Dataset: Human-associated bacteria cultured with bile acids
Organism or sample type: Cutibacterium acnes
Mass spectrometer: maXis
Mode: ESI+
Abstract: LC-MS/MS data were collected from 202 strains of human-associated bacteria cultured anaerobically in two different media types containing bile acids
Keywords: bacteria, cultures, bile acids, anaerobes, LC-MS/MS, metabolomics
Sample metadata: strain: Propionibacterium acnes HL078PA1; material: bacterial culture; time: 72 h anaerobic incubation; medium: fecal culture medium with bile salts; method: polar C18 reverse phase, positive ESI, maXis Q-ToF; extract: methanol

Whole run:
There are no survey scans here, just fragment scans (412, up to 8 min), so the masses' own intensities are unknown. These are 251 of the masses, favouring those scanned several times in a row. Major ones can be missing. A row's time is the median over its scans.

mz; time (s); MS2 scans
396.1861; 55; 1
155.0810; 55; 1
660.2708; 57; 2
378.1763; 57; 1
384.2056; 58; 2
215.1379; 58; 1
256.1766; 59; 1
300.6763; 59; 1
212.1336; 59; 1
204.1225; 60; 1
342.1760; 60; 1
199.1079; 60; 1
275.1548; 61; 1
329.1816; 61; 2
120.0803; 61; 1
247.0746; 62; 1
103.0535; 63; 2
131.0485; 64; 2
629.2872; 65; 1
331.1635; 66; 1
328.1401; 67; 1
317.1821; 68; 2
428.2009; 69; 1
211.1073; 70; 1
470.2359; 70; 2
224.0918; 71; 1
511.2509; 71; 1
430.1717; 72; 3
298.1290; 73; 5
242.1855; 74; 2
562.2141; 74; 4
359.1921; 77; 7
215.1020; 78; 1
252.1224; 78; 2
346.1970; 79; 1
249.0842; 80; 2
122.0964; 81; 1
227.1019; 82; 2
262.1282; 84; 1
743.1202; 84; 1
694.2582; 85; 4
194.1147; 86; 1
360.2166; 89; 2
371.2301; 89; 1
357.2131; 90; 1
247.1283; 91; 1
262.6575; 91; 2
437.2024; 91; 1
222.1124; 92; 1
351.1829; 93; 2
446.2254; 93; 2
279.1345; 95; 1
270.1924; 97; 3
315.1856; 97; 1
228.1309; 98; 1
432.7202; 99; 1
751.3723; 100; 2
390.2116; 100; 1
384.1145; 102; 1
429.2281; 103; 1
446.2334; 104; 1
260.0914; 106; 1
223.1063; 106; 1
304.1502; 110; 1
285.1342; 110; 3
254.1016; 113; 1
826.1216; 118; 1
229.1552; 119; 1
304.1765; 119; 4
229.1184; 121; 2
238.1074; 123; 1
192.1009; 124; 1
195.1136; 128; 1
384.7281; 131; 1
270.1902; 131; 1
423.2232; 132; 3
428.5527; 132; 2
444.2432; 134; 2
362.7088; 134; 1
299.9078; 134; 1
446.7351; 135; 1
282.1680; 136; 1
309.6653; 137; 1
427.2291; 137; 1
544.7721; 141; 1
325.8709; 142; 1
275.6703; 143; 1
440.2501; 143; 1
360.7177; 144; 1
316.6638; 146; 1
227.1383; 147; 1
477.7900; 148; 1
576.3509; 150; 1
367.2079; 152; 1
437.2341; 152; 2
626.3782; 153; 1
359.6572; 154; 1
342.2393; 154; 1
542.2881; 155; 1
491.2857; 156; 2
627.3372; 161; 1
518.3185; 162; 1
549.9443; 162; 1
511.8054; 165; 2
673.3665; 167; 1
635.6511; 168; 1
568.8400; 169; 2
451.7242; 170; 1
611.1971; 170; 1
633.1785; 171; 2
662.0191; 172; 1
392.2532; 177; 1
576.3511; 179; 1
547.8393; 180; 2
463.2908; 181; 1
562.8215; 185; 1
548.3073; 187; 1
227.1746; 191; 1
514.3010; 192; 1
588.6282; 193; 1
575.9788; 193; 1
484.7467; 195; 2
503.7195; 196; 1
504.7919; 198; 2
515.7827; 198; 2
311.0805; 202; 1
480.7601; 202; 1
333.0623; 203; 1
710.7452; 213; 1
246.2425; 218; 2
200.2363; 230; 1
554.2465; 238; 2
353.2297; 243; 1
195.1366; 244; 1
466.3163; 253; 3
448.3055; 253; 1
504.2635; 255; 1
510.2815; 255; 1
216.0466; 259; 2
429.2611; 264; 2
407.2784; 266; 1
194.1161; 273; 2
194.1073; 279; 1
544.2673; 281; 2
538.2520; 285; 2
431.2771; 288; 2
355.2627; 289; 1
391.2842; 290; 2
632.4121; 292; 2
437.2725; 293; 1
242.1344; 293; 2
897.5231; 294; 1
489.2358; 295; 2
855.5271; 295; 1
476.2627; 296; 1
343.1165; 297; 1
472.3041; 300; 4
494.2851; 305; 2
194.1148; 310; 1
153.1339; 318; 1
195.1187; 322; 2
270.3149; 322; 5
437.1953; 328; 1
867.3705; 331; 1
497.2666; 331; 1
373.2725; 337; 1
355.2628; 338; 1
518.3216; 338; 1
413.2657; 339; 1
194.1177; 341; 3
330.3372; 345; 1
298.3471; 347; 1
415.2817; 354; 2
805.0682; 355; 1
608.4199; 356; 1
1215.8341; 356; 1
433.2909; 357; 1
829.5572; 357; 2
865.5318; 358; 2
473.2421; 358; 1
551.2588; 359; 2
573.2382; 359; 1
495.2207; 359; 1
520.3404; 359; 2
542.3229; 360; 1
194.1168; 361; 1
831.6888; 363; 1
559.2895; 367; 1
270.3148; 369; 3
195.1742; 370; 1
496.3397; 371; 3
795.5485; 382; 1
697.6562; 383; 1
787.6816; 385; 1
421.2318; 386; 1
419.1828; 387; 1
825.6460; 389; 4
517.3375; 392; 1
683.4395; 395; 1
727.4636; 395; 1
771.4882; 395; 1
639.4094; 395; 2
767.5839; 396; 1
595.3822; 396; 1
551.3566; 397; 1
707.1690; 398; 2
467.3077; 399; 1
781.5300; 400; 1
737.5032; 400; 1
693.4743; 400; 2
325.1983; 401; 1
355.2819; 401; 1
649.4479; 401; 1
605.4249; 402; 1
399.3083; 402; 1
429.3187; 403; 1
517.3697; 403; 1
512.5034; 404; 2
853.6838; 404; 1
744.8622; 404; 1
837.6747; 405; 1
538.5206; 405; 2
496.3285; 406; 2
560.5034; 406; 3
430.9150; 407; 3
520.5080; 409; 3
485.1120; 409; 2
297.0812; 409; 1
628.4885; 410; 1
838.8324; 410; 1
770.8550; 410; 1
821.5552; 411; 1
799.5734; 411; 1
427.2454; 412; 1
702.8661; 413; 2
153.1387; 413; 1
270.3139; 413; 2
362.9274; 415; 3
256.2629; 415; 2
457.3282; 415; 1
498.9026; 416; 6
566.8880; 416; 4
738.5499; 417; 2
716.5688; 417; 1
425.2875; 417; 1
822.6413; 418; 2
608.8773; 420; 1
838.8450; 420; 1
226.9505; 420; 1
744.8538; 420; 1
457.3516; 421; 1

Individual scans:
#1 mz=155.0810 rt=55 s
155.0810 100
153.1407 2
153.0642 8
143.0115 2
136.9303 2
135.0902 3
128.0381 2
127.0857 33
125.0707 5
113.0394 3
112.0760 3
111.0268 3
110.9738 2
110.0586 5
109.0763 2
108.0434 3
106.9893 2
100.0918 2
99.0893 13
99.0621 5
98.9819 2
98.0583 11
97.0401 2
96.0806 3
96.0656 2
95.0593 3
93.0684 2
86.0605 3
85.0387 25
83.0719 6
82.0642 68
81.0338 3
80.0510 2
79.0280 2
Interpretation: Fragment formulas: 127.0857 C6H11N2O+, 125.0707 C6H9N2O+, 112.0760 C6H10NO+, 108.0434 C6H6NO+, 85.0387 C3H5N2O+, 82.0642 C5H8N+. Likely Cyclo-prolylglycine, O=C1NCC(=O)N2CCCC12 or a close isomer (C7H10N2O2, [M+H]+). Class: Carboxylic acids and derivatives.

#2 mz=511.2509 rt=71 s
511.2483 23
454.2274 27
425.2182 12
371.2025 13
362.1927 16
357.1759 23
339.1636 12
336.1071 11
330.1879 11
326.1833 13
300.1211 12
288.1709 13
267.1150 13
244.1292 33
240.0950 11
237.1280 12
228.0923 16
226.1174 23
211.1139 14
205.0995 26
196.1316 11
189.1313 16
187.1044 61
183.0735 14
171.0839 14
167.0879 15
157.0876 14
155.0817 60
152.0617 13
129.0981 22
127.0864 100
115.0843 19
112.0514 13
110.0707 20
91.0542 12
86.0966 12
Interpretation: Tentatively CC(NC(=O)C1CCCN1C(=O)CNC(=O)C1CC(O)CN1C(=O)C1CCCN1C(=O)CN)C(=O)O or a related isomer (C22H34N6O8, [M+H]+). Class: Polypeptides. This scan alone may not settle the call.
Structure candidates for C22H34N6O8 [M+H]+, most likely first:
  CC(NC(=O)C1CCCN1C(=O)CNC(=O)C1CC(O)CN1C(=O)C1CCCN1C(=O)CN)C(=O)O 0.36
  something else 0.64

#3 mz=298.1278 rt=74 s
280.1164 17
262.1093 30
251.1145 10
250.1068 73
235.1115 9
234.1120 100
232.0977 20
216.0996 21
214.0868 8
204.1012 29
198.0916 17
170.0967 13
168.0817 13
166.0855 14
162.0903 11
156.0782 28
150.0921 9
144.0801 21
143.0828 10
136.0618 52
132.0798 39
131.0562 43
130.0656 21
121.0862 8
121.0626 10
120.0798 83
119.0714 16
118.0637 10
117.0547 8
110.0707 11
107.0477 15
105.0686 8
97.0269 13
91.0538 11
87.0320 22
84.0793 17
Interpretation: Assigned product ions: 234.1120 C13H16NO3+, 120.0798 C8H10N+. C14H20NO6+; most likely C14H19NO6 as [M+H]+. No structure assigned. Class: Carboxylic acids and derivatives.
Structure candidates for C14H19NO6 [M+H]+, most likely first:
  O=C(O)C(Cc1ccccc1)NCC(=O)C(O)C(O)CO 0.22
  O=C(O)C(Cc1ccccc1)NCC1(O)OCC(O)C1O 0.10
  O=CC(NC(Cc1ccccc1)C(=O)O)C(O)C(O)CO (in silico) 0.03
  something else 0.65

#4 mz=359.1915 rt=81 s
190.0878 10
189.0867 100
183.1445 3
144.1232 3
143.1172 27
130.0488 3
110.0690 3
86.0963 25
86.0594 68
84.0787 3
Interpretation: C15H27N4O6+; most likely C15H26N4O6 as [M+H]+. No structure assigned.
Structure candidates for C15H26N4O6 [M+H]+, most likely first:
  CC(C)CC(NC(=O)CN)C(=O)N1CC(O)CC1C(=O)NCC(=O)O (in silico) 0.10
  CCC(C)C(NC(=O)CN)C(=O)N1CC(O)CC1C(=O)NCC(=O)O (in silico) 0.04
  something else 0.86

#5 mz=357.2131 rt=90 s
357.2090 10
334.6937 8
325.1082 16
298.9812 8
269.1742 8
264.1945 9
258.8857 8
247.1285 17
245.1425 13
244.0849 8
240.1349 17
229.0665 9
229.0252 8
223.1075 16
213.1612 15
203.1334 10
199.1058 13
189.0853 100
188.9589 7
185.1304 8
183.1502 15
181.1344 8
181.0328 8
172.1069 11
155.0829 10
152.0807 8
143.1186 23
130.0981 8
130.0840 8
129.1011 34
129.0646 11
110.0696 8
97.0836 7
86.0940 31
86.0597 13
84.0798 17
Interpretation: Tentatively Ile-Pro-Gln, CCC(C)C(N)C(=O)N1CCCC1C(=O)NC(CCC(N)=O)C(=O)O or a related isomer (C16H28N4O5, [M+H]+). This scan alone may not settle the call.
Structure candidates for C16H28N4O5 [M+H]+, most likely first:
  Ile-Pro-Gln, CCC(C)C(N)C(=O)N1CCCC1C(=O)NC(CCC(N)=O)C(=O)O 0.31
  Leu-Pro-Gln, CC(C)CC(N)C(=O)N1CCCC1C(=O)NC(CCC(N)=O)C(=O)O 0.16
  something else 0.53

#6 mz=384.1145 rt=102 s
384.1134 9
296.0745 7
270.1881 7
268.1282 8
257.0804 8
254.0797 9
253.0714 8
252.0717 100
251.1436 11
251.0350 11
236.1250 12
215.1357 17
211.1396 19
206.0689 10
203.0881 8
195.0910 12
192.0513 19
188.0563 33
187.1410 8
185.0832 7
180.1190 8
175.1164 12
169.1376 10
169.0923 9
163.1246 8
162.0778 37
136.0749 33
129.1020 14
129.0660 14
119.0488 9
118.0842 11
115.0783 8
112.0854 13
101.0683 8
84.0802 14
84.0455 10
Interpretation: Peaks explained: 188.0563 C8H6N5O+, 136.0749 C8H10NO+. S-N6-succinyladenosine, O=C(O)CC(Nc1ncnc2c1ncn2C1OC(CO)C(O)C1O)C(=O)O; C14H17N5O8, [M+H]+. No standard was run.
Structure candidates for C14H17N5O8 [M+H]+, most likely first:
  S-N6-succinyladenosine, O=C(O)CC(Nc1ncnc2c1ncn2C1OC(CO)C(O)C1O)C(=O)O 0.91
  something else 0.09

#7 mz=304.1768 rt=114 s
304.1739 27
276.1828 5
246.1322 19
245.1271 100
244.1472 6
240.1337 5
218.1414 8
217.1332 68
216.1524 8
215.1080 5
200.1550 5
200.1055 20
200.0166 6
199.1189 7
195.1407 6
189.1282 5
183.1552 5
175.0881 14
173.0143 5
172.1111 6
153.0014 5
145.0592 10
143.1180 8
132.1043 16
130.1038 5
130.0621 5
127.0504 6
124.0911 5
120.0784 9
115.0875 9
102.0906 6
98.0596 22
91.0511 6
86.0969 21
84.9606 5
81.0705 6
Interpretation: Assigned product ions: 245.1271 C14H17N2O2+, 217.1332 C13H17N2O+, 200.1055 C13H14NO+, 143.1180 C7H15N2O+, 98.0596 C5H8NO+, 86.0969 C5H12N+. Likely N=C(N)NCCCC1NC(=O)C(Cc2ccccc2)NC1=O or a close isomer (C15H21N5O2, [M+H]+). Class: Carboxylic acids and derivatives.

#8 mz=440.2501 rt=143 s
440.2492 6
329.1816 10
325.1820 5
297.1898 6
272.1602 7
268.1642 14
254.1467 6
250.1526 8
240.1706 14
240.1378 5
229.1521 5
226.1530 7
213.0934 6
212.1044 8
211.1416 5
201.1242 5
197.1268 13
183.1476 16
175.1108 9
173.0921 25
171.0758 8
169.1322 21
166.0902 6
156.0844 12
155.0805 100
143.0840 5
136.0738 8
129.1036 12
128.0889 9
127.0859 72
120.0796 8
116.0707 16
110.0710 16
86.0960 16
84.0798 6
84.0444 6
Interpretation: Fragments: 183.1476 C10H19N2O+, 173.0921 C7H13N2O3+, 169.1322 C9H17N2O+, 155.0805 C7H11N2O2+, 127.0859 C6H11N2O+, 86.0960 C5H12N+. Tentatively CC(C)CC(NC(=O)C1CCCN1C(=O)CN)C(=O)NCC(=O)N1CCCC1C(=O)O or a related isomer (C20H33N5O6, [M+H]+). Class: Polypeptides.
Structure candidates for C20H33N5O6 [M+H]+, most likely first:
  CC(C)CC(NC(=O)C1CCCN1C(=O)CN)C(=O)NCC(=O)N1CCCC1C(=O)O 0.39
  CCC(C)C(NC(=O)C1CCCN1C(=O)CN)C(=O)NCC(=O)N1CCCC1C(=O)O 0.15
  something else 0.46

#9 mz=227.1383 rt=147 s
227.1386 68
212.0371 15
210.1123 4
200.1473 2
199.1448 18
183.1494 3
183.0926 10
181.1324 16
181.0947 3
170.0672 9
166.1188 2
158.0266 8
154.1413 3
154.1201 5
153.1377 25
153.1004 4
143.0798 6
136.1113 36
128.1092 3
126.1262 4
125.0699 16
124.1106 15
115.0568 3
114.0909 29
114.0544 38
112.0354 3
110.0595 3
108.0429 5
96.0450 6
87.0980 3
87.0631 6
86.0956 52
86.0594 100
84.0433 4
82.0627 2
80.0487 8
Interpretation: Peaks explained: 114.0544 C5H8NO2+, 86.0956 C5H12N+, 86.0594 C4H8NO+. Formula C11H18N2O3, ion [M+H]+. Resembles cyclo(L-Leu-L-4-Hyp) (CC(C)CC1NC(=O)C2CC(O)CN2C1=O) but not peak for peak; possibly an isomer. Belongs to Organic acids and derivatives / Carboxylic acids and derivatives.

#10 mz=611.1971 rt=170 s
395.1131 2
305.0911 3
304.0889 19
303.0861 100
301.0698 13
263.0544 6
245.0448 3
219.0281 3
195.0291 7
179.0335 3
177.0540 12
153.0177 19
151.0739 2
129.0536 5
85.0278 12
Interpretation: Assigned product ions: 303.0861 C16H15O6+, 301.0698 C16H13O6+, 195.0291 C9H7O5+, 177.0540 C10H9O3+, 153.0177 C7H5O4+, 85.0278 C4H5O2+. Tentatively Hesperidin, COc1ccc(C2CC(=O)c3c(O)cc(OC4OC(COC5OC(C)C(O)C(O)C5O)C(O)C(O)C4O)cc3O2)cc1O or a related isomer (C28H34O15, [M+H]+). Class: Flavonoids.

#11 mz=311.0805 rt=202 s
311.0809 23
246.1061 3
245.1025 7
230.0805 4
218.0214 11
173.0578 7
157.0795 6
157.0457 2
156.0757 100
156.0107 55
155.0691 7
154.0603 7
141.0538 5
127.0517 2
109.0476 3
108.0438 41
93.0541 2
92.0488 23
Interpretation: Fragment formulas: 156.0757 C6H10N3O2+, 156.0107 C6H6NO2S+, 108.0438 C6H6NO+. Neutral formula C12H14N4O4S ([M+H]+); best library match Sulfadimethoxine, SMILES COc1cc(NS(=O)(=O)c2ccc(N)cc2)nc(OC)n1. Could also be Sulfadoxine (COc1ncnc(NS(=O)(=O)c2ccc(N)cc2)c1OC). Class: Benzenoids / Benzene and substituted derivatives.

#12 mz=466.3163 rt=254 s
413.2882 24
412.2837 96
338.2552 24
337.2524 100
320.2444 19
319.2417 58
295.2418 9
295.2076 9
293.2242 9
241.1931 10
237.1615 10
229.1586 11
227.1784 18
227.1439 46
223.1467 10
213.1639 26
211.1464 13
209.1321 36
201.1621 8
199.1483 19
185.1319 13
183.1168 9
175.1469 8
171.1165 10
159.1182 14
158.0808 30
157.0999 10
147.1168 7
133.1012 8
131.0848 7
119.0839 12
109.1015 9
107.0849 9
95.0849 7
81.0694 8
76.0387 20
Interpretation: Assigned product ions: 412.2837 C26H38NO3+, 337.2524 C24H33O+. Putatively glycocholic acid (C26H43NO6, [M+H]+): CC(CCC(=O)NCC(=O)O)C1CCC2C3C(O)CC4CC(O)CCC4(C)C3CC(O)C12C. Compound class: Lipids and lipid-like molecules / Steroids and steroid derivatives.

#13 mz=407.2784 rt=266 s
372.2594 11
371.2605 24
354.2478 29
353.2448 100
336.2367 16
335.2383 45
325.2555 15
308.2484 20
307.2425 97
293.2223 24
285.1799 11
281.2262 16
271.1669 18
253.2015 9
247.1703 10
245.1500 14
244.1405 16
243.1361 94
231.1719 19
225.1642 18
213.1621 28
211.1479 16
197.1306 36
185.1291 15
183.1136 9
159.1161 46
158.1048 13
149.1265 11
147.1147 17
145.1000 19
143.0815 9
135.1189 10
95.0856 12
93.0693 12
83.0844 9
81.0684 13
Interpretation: Peaks explained: 353.2448 C24H33O2+, 307.2425 C23H31+, 159.1161 C12H15+. [M+H]+ of C24H38O5, probably 3-alpha-7-beta-12-keto, CC(CCC(=O)O)C1CCC2C3C(O)CC4CC(O)CCC4(C)C3CC(=O)C12C.

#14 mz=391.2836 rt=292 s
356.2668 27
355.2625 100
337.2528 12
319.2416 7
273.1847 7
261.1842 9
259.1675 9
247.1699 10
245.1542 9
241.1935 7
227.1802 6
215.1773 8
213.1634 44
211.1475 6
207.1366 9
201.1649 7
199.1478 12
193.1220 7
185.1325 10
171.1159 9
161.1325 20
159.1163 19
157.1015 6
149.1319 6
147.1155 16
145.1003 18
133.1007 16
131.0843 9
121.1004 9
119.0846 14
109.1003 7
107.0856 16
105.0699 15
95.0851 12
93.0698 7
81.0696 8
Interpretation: Losses: H4O2 (two waters) to 355.2625. cholic acid, C24H40O5, [M+H-H2O]+, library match (level 2). SMILES CC(CCC(=O)O)C1CCC2C3C(O)CC4CC(O)CCC4(C)C3CC(O)C12C. (Steroids and steroid derivatives)

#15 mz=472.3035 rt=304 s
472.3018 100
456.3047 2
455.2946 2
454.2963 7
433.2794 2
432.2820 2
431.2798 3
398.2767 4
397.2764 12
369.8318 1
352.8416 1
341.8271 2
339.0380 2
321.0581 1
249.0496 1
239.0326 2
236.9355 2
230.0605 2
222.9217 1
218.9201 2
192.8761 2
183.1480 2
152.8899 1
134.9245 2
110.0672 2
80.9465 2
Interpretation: Likely glycodeoxycholic acid, CC(CCC(=O)NCC(=O)O)C1CCC2C3CCC4CC(O)CCC4(C)C3CC(O)C12C or a close isomer (C26H43NO5, [M+Na]+).

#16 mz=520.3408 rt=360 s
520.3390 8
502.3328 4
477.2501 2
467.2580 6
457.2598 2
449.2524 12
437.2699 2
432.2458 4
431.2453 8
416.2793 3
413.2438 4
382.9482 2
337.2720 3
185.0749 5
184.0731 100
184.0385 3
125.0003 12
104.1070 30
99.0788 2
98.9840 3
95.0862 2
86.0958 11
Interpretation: Assigned ions: 184.0731 C5H15NO4P+, 125.0003 C2H6O4P+, 104.1070 C5H14NO+, 86.0958 C5H12N+. Lipid: LPC 18:2 (C26H50NO7P, [M+H]+).

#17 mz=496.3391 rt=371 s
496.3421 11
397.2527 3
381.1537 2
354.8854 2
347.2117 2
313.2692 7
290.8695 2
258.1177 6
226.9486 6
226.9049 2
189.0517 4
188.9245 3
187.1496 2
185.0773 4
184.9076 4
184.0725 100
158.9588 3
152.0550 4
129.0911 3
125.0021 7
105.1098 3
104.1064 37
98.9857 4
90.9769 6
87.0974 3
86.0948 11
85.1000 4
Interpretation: Fragments: 184.0725 C5H15NO4P+, 104.1064 C5H14NO+, 85.1000 C6H13+. Lipid: LPC 16:0 (C24H50NO7P, [M+H]+).

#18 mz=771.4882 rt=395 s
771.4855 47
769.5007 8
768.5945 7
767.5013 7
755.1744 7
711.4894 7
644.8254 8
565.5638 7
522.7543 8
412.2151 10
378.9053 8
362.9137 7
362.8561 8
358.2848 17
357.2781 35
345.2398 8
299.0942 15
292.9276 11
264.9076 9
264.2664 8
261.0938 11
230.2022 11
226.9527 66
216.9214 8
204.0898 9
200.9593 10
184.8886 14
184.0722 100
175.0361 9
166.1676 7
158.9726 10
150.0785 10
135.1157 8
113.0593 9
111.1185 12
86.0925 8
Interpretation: Tentatively the lipid PS 34:5 (C40H68NO10P, [M+NH4]+). This scan alone may not settle the call.

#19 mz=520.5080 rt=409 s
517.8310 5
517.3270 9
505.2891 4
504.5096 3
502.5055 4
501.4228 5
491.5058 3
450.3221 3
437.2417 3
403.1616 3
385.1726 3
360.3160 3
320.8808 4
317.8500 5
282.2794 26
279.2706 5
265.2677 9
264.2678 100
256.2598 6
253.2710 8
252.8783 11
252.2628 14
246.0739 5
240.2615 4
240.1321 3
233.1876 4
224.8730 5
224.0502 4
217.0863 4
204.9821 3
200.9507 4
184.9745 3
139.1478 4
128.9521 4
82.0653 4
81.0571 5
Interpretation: Peaks explained: 282.2794 C18H36NO+, 264.2678 C18H34N+. Lipid: Cer 18:1;O2/16:0 (C34H67NO3, [M+H-H2O]+).

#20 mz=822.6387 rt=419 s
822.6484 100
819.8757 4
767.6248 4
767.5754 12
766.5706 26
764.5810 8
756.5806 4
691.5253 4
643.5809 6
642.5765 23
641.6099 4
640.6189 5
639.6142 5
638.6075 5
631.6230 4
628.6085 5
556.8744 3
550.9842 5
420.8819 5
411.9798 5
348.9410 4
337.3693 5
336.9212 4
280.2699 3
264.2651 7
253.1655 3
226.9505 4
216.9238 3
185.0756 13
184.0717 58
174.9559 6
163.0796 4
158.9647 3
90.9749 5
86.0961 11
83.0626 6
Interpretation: Fragment formulas: 766.5706 C44H81NO7P+, 184.0717 C5H15NO4P+, 86.0961 C5H12N+. Lipid: PC O-40:5 (C48H88NO7P, [M+H]+).

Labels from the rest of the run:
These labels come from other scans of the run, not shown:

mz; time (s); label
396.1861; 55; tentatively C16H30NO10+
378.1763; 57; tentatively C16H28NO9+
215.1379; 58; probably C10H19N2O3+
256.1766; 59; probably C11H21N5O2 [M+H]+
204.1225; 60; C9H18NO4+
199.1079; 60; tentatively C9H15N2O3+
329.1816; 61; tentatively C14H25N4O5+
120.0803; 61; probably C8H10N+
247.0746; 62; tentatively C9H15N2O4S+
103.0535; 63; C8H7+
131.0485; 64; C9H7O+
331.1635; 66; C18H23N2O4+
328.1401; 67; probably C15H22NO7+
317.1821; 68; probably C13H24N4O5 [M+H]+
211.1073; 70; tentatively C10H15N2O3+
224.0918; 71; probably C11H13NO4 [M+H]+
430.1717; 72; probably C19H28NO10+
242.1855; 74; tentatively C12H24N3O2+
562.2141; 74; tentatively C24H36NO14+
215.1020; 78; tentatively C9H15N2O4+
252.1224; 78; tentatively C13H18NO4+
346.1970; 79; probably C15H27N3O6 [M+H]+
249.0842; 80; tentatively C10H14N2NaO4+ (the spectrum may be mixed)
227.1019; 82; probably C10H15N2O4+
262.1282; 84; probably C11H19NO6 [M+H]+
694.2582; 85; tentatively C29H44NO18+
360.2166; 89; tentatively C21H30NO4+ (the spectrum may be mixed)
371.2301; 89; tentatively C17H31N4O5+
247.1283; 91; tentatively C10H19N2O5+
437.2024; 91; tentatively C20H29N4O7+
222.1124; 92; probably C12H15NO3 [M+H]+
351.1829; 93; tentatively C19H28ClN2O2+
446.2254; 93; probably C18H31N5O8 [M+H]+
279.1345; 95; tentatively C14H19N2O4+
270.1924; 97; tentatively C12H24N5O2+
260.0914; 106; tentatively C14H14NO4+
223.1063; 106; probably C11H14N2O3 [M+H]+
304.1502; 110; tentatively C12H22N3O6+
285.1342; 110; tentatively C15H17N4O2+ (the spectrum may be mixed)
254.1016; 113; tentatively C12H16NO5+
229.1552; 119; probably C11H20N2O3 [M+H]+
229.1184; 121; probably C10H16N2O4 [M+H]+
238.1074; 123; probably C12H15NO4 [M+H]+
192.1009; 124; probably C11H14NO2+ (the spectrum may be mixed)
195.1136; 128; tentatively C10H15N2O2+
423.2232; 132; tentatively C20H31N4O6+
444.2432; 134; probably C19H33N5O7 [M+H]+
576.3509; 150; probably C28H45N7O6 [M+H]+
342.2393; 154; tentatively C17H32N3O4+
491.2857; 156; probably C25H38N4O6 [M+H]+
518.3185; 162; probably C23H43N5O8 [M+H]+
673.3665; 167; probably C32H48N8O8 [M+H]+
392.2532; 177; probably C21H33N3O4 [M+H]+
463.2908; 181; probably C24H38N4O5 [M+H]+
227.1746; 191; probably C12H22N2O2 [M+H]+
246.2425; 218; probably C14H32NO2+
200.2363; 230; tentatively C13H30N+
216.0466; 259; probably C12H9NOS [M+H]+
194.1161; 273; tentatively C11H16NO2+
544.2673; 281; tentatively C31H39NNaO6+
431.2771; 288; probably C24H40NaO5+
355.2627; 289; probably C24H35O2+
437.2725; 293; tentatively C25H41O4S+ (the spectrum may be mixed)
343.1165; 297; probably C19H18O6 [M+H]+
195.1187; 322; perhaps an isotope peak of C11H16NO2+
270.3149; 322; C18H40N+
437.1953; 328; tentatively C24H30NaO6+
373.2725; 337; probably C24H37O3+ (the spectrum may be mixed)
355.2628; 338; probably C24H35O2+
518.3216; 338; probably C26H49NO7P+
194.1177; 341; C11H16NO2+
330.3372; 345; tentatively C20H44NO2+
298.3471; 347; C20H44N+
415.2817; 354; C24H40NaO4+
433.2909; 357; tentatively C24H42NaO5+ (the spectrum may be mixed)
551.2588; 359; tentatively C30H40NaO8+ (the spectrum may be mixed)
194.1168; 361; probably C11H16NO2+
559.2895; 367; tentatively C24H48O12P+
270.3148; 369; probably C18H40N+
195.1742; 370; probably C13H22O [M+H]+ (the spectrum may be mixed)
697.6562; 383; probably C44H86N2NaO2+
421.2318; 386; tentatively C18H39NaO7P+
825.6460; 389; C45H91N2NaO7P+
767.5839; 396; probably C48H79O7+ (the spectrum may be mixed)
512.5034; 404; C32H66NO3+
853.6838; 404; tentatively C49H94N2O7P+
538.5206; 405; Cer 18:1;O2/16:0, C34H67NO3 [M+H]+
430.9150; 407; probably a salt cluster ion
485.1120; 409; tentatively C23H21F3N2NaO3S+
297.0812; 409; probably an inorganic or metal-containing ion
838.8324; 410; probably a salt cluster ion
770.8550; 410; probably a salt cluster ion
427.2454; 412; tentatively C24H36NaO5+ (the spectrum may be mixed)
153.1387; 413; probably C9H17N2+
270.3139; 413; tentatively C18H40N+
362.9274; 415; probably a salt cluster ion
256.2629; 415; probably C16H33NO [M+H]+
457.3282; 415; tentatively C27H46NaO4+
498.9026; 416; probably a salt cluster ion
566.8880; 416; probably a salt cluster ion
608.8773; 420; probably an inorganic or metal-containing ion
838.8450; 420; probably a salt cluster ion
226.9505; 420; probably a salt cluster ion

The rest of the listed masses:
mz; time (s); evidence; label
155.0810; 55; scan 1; likely Cyclo-prolylglycine or an isomer, C7H10N2O2 [M+H]+
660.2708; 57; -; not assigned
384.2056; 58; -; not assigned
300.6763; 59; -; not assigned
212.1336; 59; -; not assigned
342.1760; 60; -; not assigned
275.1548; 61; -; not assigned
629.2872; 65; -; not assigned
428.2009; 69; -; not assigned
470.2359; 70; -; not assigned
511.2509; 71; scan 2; tentatively CC(NC(=O)C1CCCN1C(=O)CNC(=O)C1CC(O)CN1C(=O)C1CCCN1C(=O)CN)C(=O)O or an isomer, C22H34N6O8 [M+H]+
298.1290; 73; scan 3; probably C14H19NO6 [M+H]+
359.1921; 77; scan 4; probably C15H26N4O6 [M+H]+
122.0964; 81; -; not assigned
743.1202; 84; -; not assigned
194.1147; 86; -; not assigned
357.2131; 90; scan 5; tentatively Ile-Pro-Gln or an isomer, C16H28N4O5 [M+H]+
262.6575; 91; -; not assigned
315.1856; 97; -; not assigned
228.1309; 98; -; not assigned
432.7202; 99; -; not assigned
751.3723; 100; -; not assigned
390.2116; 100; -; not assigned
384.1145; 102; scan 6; S-N6-succinyladenosine, C14H17N5O8 [M+H]+
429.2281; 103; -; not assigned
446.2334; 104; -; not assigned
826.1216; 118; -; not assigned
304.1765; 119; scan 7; likely N=C(N)NCCCC1NC(=O)C(Cc2ccccc2)NC1=O or an isomer, C15H21N5O2 [M+H]+
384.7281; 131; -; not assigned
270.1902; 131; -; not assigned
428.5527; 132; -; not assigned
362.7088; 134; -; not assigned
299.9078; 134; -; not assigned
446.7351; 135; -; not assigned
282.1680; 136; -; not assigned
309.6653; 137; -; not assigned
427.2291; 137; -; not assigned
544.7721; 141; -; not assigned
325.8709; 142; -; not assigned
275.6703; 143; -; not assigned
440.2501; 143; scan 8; tentatively CC(C)CC(NC(=O)C1CCCN1C(=O)CN)C(=O)NCC(=O)N1CCCC1C(=O)O or an isomer, C20H33N5O6 [M+H]+
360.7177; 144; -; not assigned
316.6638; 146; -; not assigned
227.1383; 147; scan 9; tentatively cyclo(L-Leu-L-4-Hyp) or an isomer, C11H18N2O3 [M+H]+
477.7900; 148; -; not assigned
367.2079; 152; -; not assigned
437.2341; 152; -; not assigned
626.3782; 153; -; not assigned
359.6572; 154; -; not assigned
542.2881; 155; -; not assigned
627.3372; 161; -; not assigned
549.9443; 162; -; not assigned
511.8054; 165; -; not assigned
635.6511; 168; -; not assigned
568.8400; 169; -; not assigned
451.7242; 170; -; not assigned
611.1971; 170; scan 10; tentatively Hesperidin or an isomer, C28H34O15 [M+H]+
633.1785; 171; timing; probably [M+Na]+ of the molecule that gives 611.1971 (tentatively Hesperidin or an isomer)
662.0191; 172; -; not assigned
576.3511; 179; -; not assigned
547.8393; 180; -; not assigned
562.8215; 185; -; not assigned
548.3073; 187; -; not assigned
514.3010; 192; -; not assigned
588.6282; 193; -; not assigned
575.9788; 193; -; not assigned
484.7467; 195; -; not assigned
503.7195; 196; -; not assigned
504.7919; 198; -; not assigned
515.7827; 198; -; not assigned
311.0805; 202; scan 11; putatively Sulfadimethoxine or an isomer, C12H14N4O4S [M+H]+, often an added standard
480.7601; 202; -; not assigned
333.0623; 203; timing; probably [M+Na]+ of the molecule that gives 311.0805 (putatively Sulfadimethoxine or an isomer), often an added standard
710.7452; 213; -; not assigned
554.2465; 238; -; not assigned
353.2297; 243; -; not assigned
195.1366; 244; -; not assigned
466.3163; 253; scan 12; putatively glycocholic acid, C26H43NO6 [M+H]+
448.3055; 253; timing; probably [M+H-H2O]+ of the molecule that gives 466.3163 (putatively glycocholic acid)
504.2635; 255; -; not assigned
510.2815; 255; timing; probably [M+2Na-H]+ of the molecule that gives 466.3163 (putatively glycocholic acid)
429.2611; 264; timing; probably [M+Na]+ of the molecule that gives 407.2784 (likely 3-alpha-7-beta-12-keto)
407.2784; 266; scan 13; likely 3-alpha-7-beta-12-keto, C24H38O5 [M+H]+
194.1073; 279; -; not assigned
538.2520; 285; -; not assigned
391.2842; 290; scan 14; putatively cholic acid, C24H40O5 [M+H-H2O]+
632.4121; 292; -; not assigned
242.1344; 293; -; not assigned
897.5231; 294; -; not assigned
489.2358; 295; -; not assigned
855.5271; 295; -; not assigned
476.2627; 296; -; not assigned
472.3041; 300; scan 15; likely glycodeoxycholic acid or an isomer, C26H43NO5 [M+Na]+
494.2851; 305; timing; probably [M+2Na-H]+ of the molecule that gives 472.3041 (likely glycodeoxycholic acid or an isomer)
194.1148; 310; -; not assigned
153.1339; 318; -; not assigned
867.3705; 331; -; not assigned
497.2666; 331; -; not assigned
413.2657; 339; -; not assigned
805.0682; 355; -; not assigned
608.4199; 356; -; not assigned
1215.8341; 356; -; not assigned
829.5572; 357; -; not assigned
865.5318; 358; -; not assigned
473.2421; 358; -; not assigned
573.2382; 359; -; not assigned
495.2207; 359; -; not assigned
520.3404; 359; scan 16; LPC 18:2, C26H50NO7P [M+H]+
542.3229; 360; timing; probably [M+Na]+ of the molecule that gives 520.3404 (LPC 18:2)
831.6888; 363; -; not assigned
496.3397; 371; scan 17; LPC 16:0, C24H50NO7P [M+H]+
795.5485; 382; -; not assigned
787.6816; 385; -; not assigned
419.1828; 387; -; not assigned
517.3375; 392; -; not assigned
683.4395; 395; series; likely a PEG-type polymer or detergent, one of a series 44.026 Da apart in neutral mass
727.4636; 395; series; likely a PEG-type polymer or detergent, one of a series 44.026 Da apart in neutral mass
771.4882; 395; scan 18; tentatively PS 34:5, C40H68NO10P [M+NH4]+
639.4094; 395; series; likely a PEG-type polymer or detergent, one of a series 44.026 Da apart in neutral mass
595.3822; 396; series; likely a PEG-type polymer or detergent, one of a series 44.026 Da apart in neutral mass
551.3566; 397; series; likely a PEG-type polymer or detergent, one of a series 44.026 Da apart in neutral mass
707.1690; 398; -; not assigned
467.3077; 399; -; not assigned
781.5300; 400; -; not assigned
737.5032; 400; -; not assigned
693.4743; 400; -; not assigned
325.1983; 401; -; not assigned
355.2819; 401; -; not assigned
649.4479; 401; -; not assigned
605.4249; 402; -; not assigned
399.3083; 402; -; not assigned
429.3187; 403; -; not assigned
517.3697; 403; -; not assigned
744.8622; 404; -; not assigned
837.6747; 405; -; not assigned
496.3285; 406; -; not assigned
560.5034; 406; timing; probably [M+Na]+ of the molecule that gives 538.5206 (Cer 18:1;O2/16:0)
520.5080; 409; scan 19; Cer 18:1;O2/16:0, C34H67NO3 [M+H-H2O]+
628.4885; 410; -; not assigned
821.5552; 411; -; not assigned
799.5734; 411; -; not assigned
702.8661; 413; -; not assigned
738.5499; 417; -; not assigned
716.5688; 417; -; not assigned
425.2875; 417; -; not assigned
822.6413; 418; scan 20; PC O-40:5, C48H88NO7P [M+H]+
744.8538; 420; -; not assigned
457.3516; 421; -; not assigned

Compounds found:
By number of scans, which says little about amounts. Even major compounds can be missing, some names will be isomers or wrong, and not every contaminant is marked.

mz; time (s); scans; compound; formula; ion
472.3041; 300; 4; likely glycodeoxycholic acid or an isomer; C26H43NO5; [M+Na]+
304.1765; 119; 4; likely N=C(N)NCCCC1NC(=O)C(Cc2ccccc2)NC1=O or an isomer; C15H21N5O2; [M+H]+
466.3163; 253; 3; putatively glycocholic acid; C26H43NO6; [M+H]+
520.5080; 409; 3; Cer 18:1;O2/16:0; C34H67NO3; [M+H-H2O]+
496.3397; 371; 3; LPC 16:0; C24H50NO7P; [M+H]+
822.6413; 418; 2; PC O-40:5; C48H88NO7P; [M+H]+
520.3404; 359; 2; LPC 18:2; C26H50NO7P; [M+H]+
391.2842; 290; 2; putatively cholic acid; C24H40O5; [M+H-H2O]+
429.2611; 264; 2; likely 3-alpha-7-beta-12-keto; C24H38O5; probably [M+Na]+
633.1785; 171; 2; tentatively Hesperidin or an isomer; C28H34O15; probably [M+Na]+
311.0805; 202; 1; putatively Sulfadimethoxine or an isomer, often an added standard; C12H14N4O4S; [M+H]+
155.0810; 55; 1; likely Cyclo-prolylglycine or an isomer; C7H10N2O2; [M+H]+
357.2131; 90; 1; tentatively Ile-Pro-Gln or an isomer; C16H28N4O5; [M+H]+
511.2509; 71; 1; tentatively CC(NC(=O)C1CCCN1C(=O)CNC(=O)C1CC(O)CN1C(=O)C1CCCN1C(=O)CN)C(=O)O or an isomer; C22H34N6O8; [M+H]+
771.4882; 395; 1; tentatively PS 34:5; C40H68NO10P; [M+NH4]+
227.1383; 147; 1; tentatively cyclo(L-Leu-L-4-Hyp) or an isomer; C11H18N2O3; [M+H]+
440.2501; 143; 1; tentatively CC(C)CC(NC(=O)C1CCCN1C(=O)CN)C(=O)NCC(=O)N1CCCC1C(=O)O or an isomer; C20H33N5O6; [M+H]+
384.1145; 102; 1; S-N6-succinyladenosine; C14H17N5O8; [M+H]+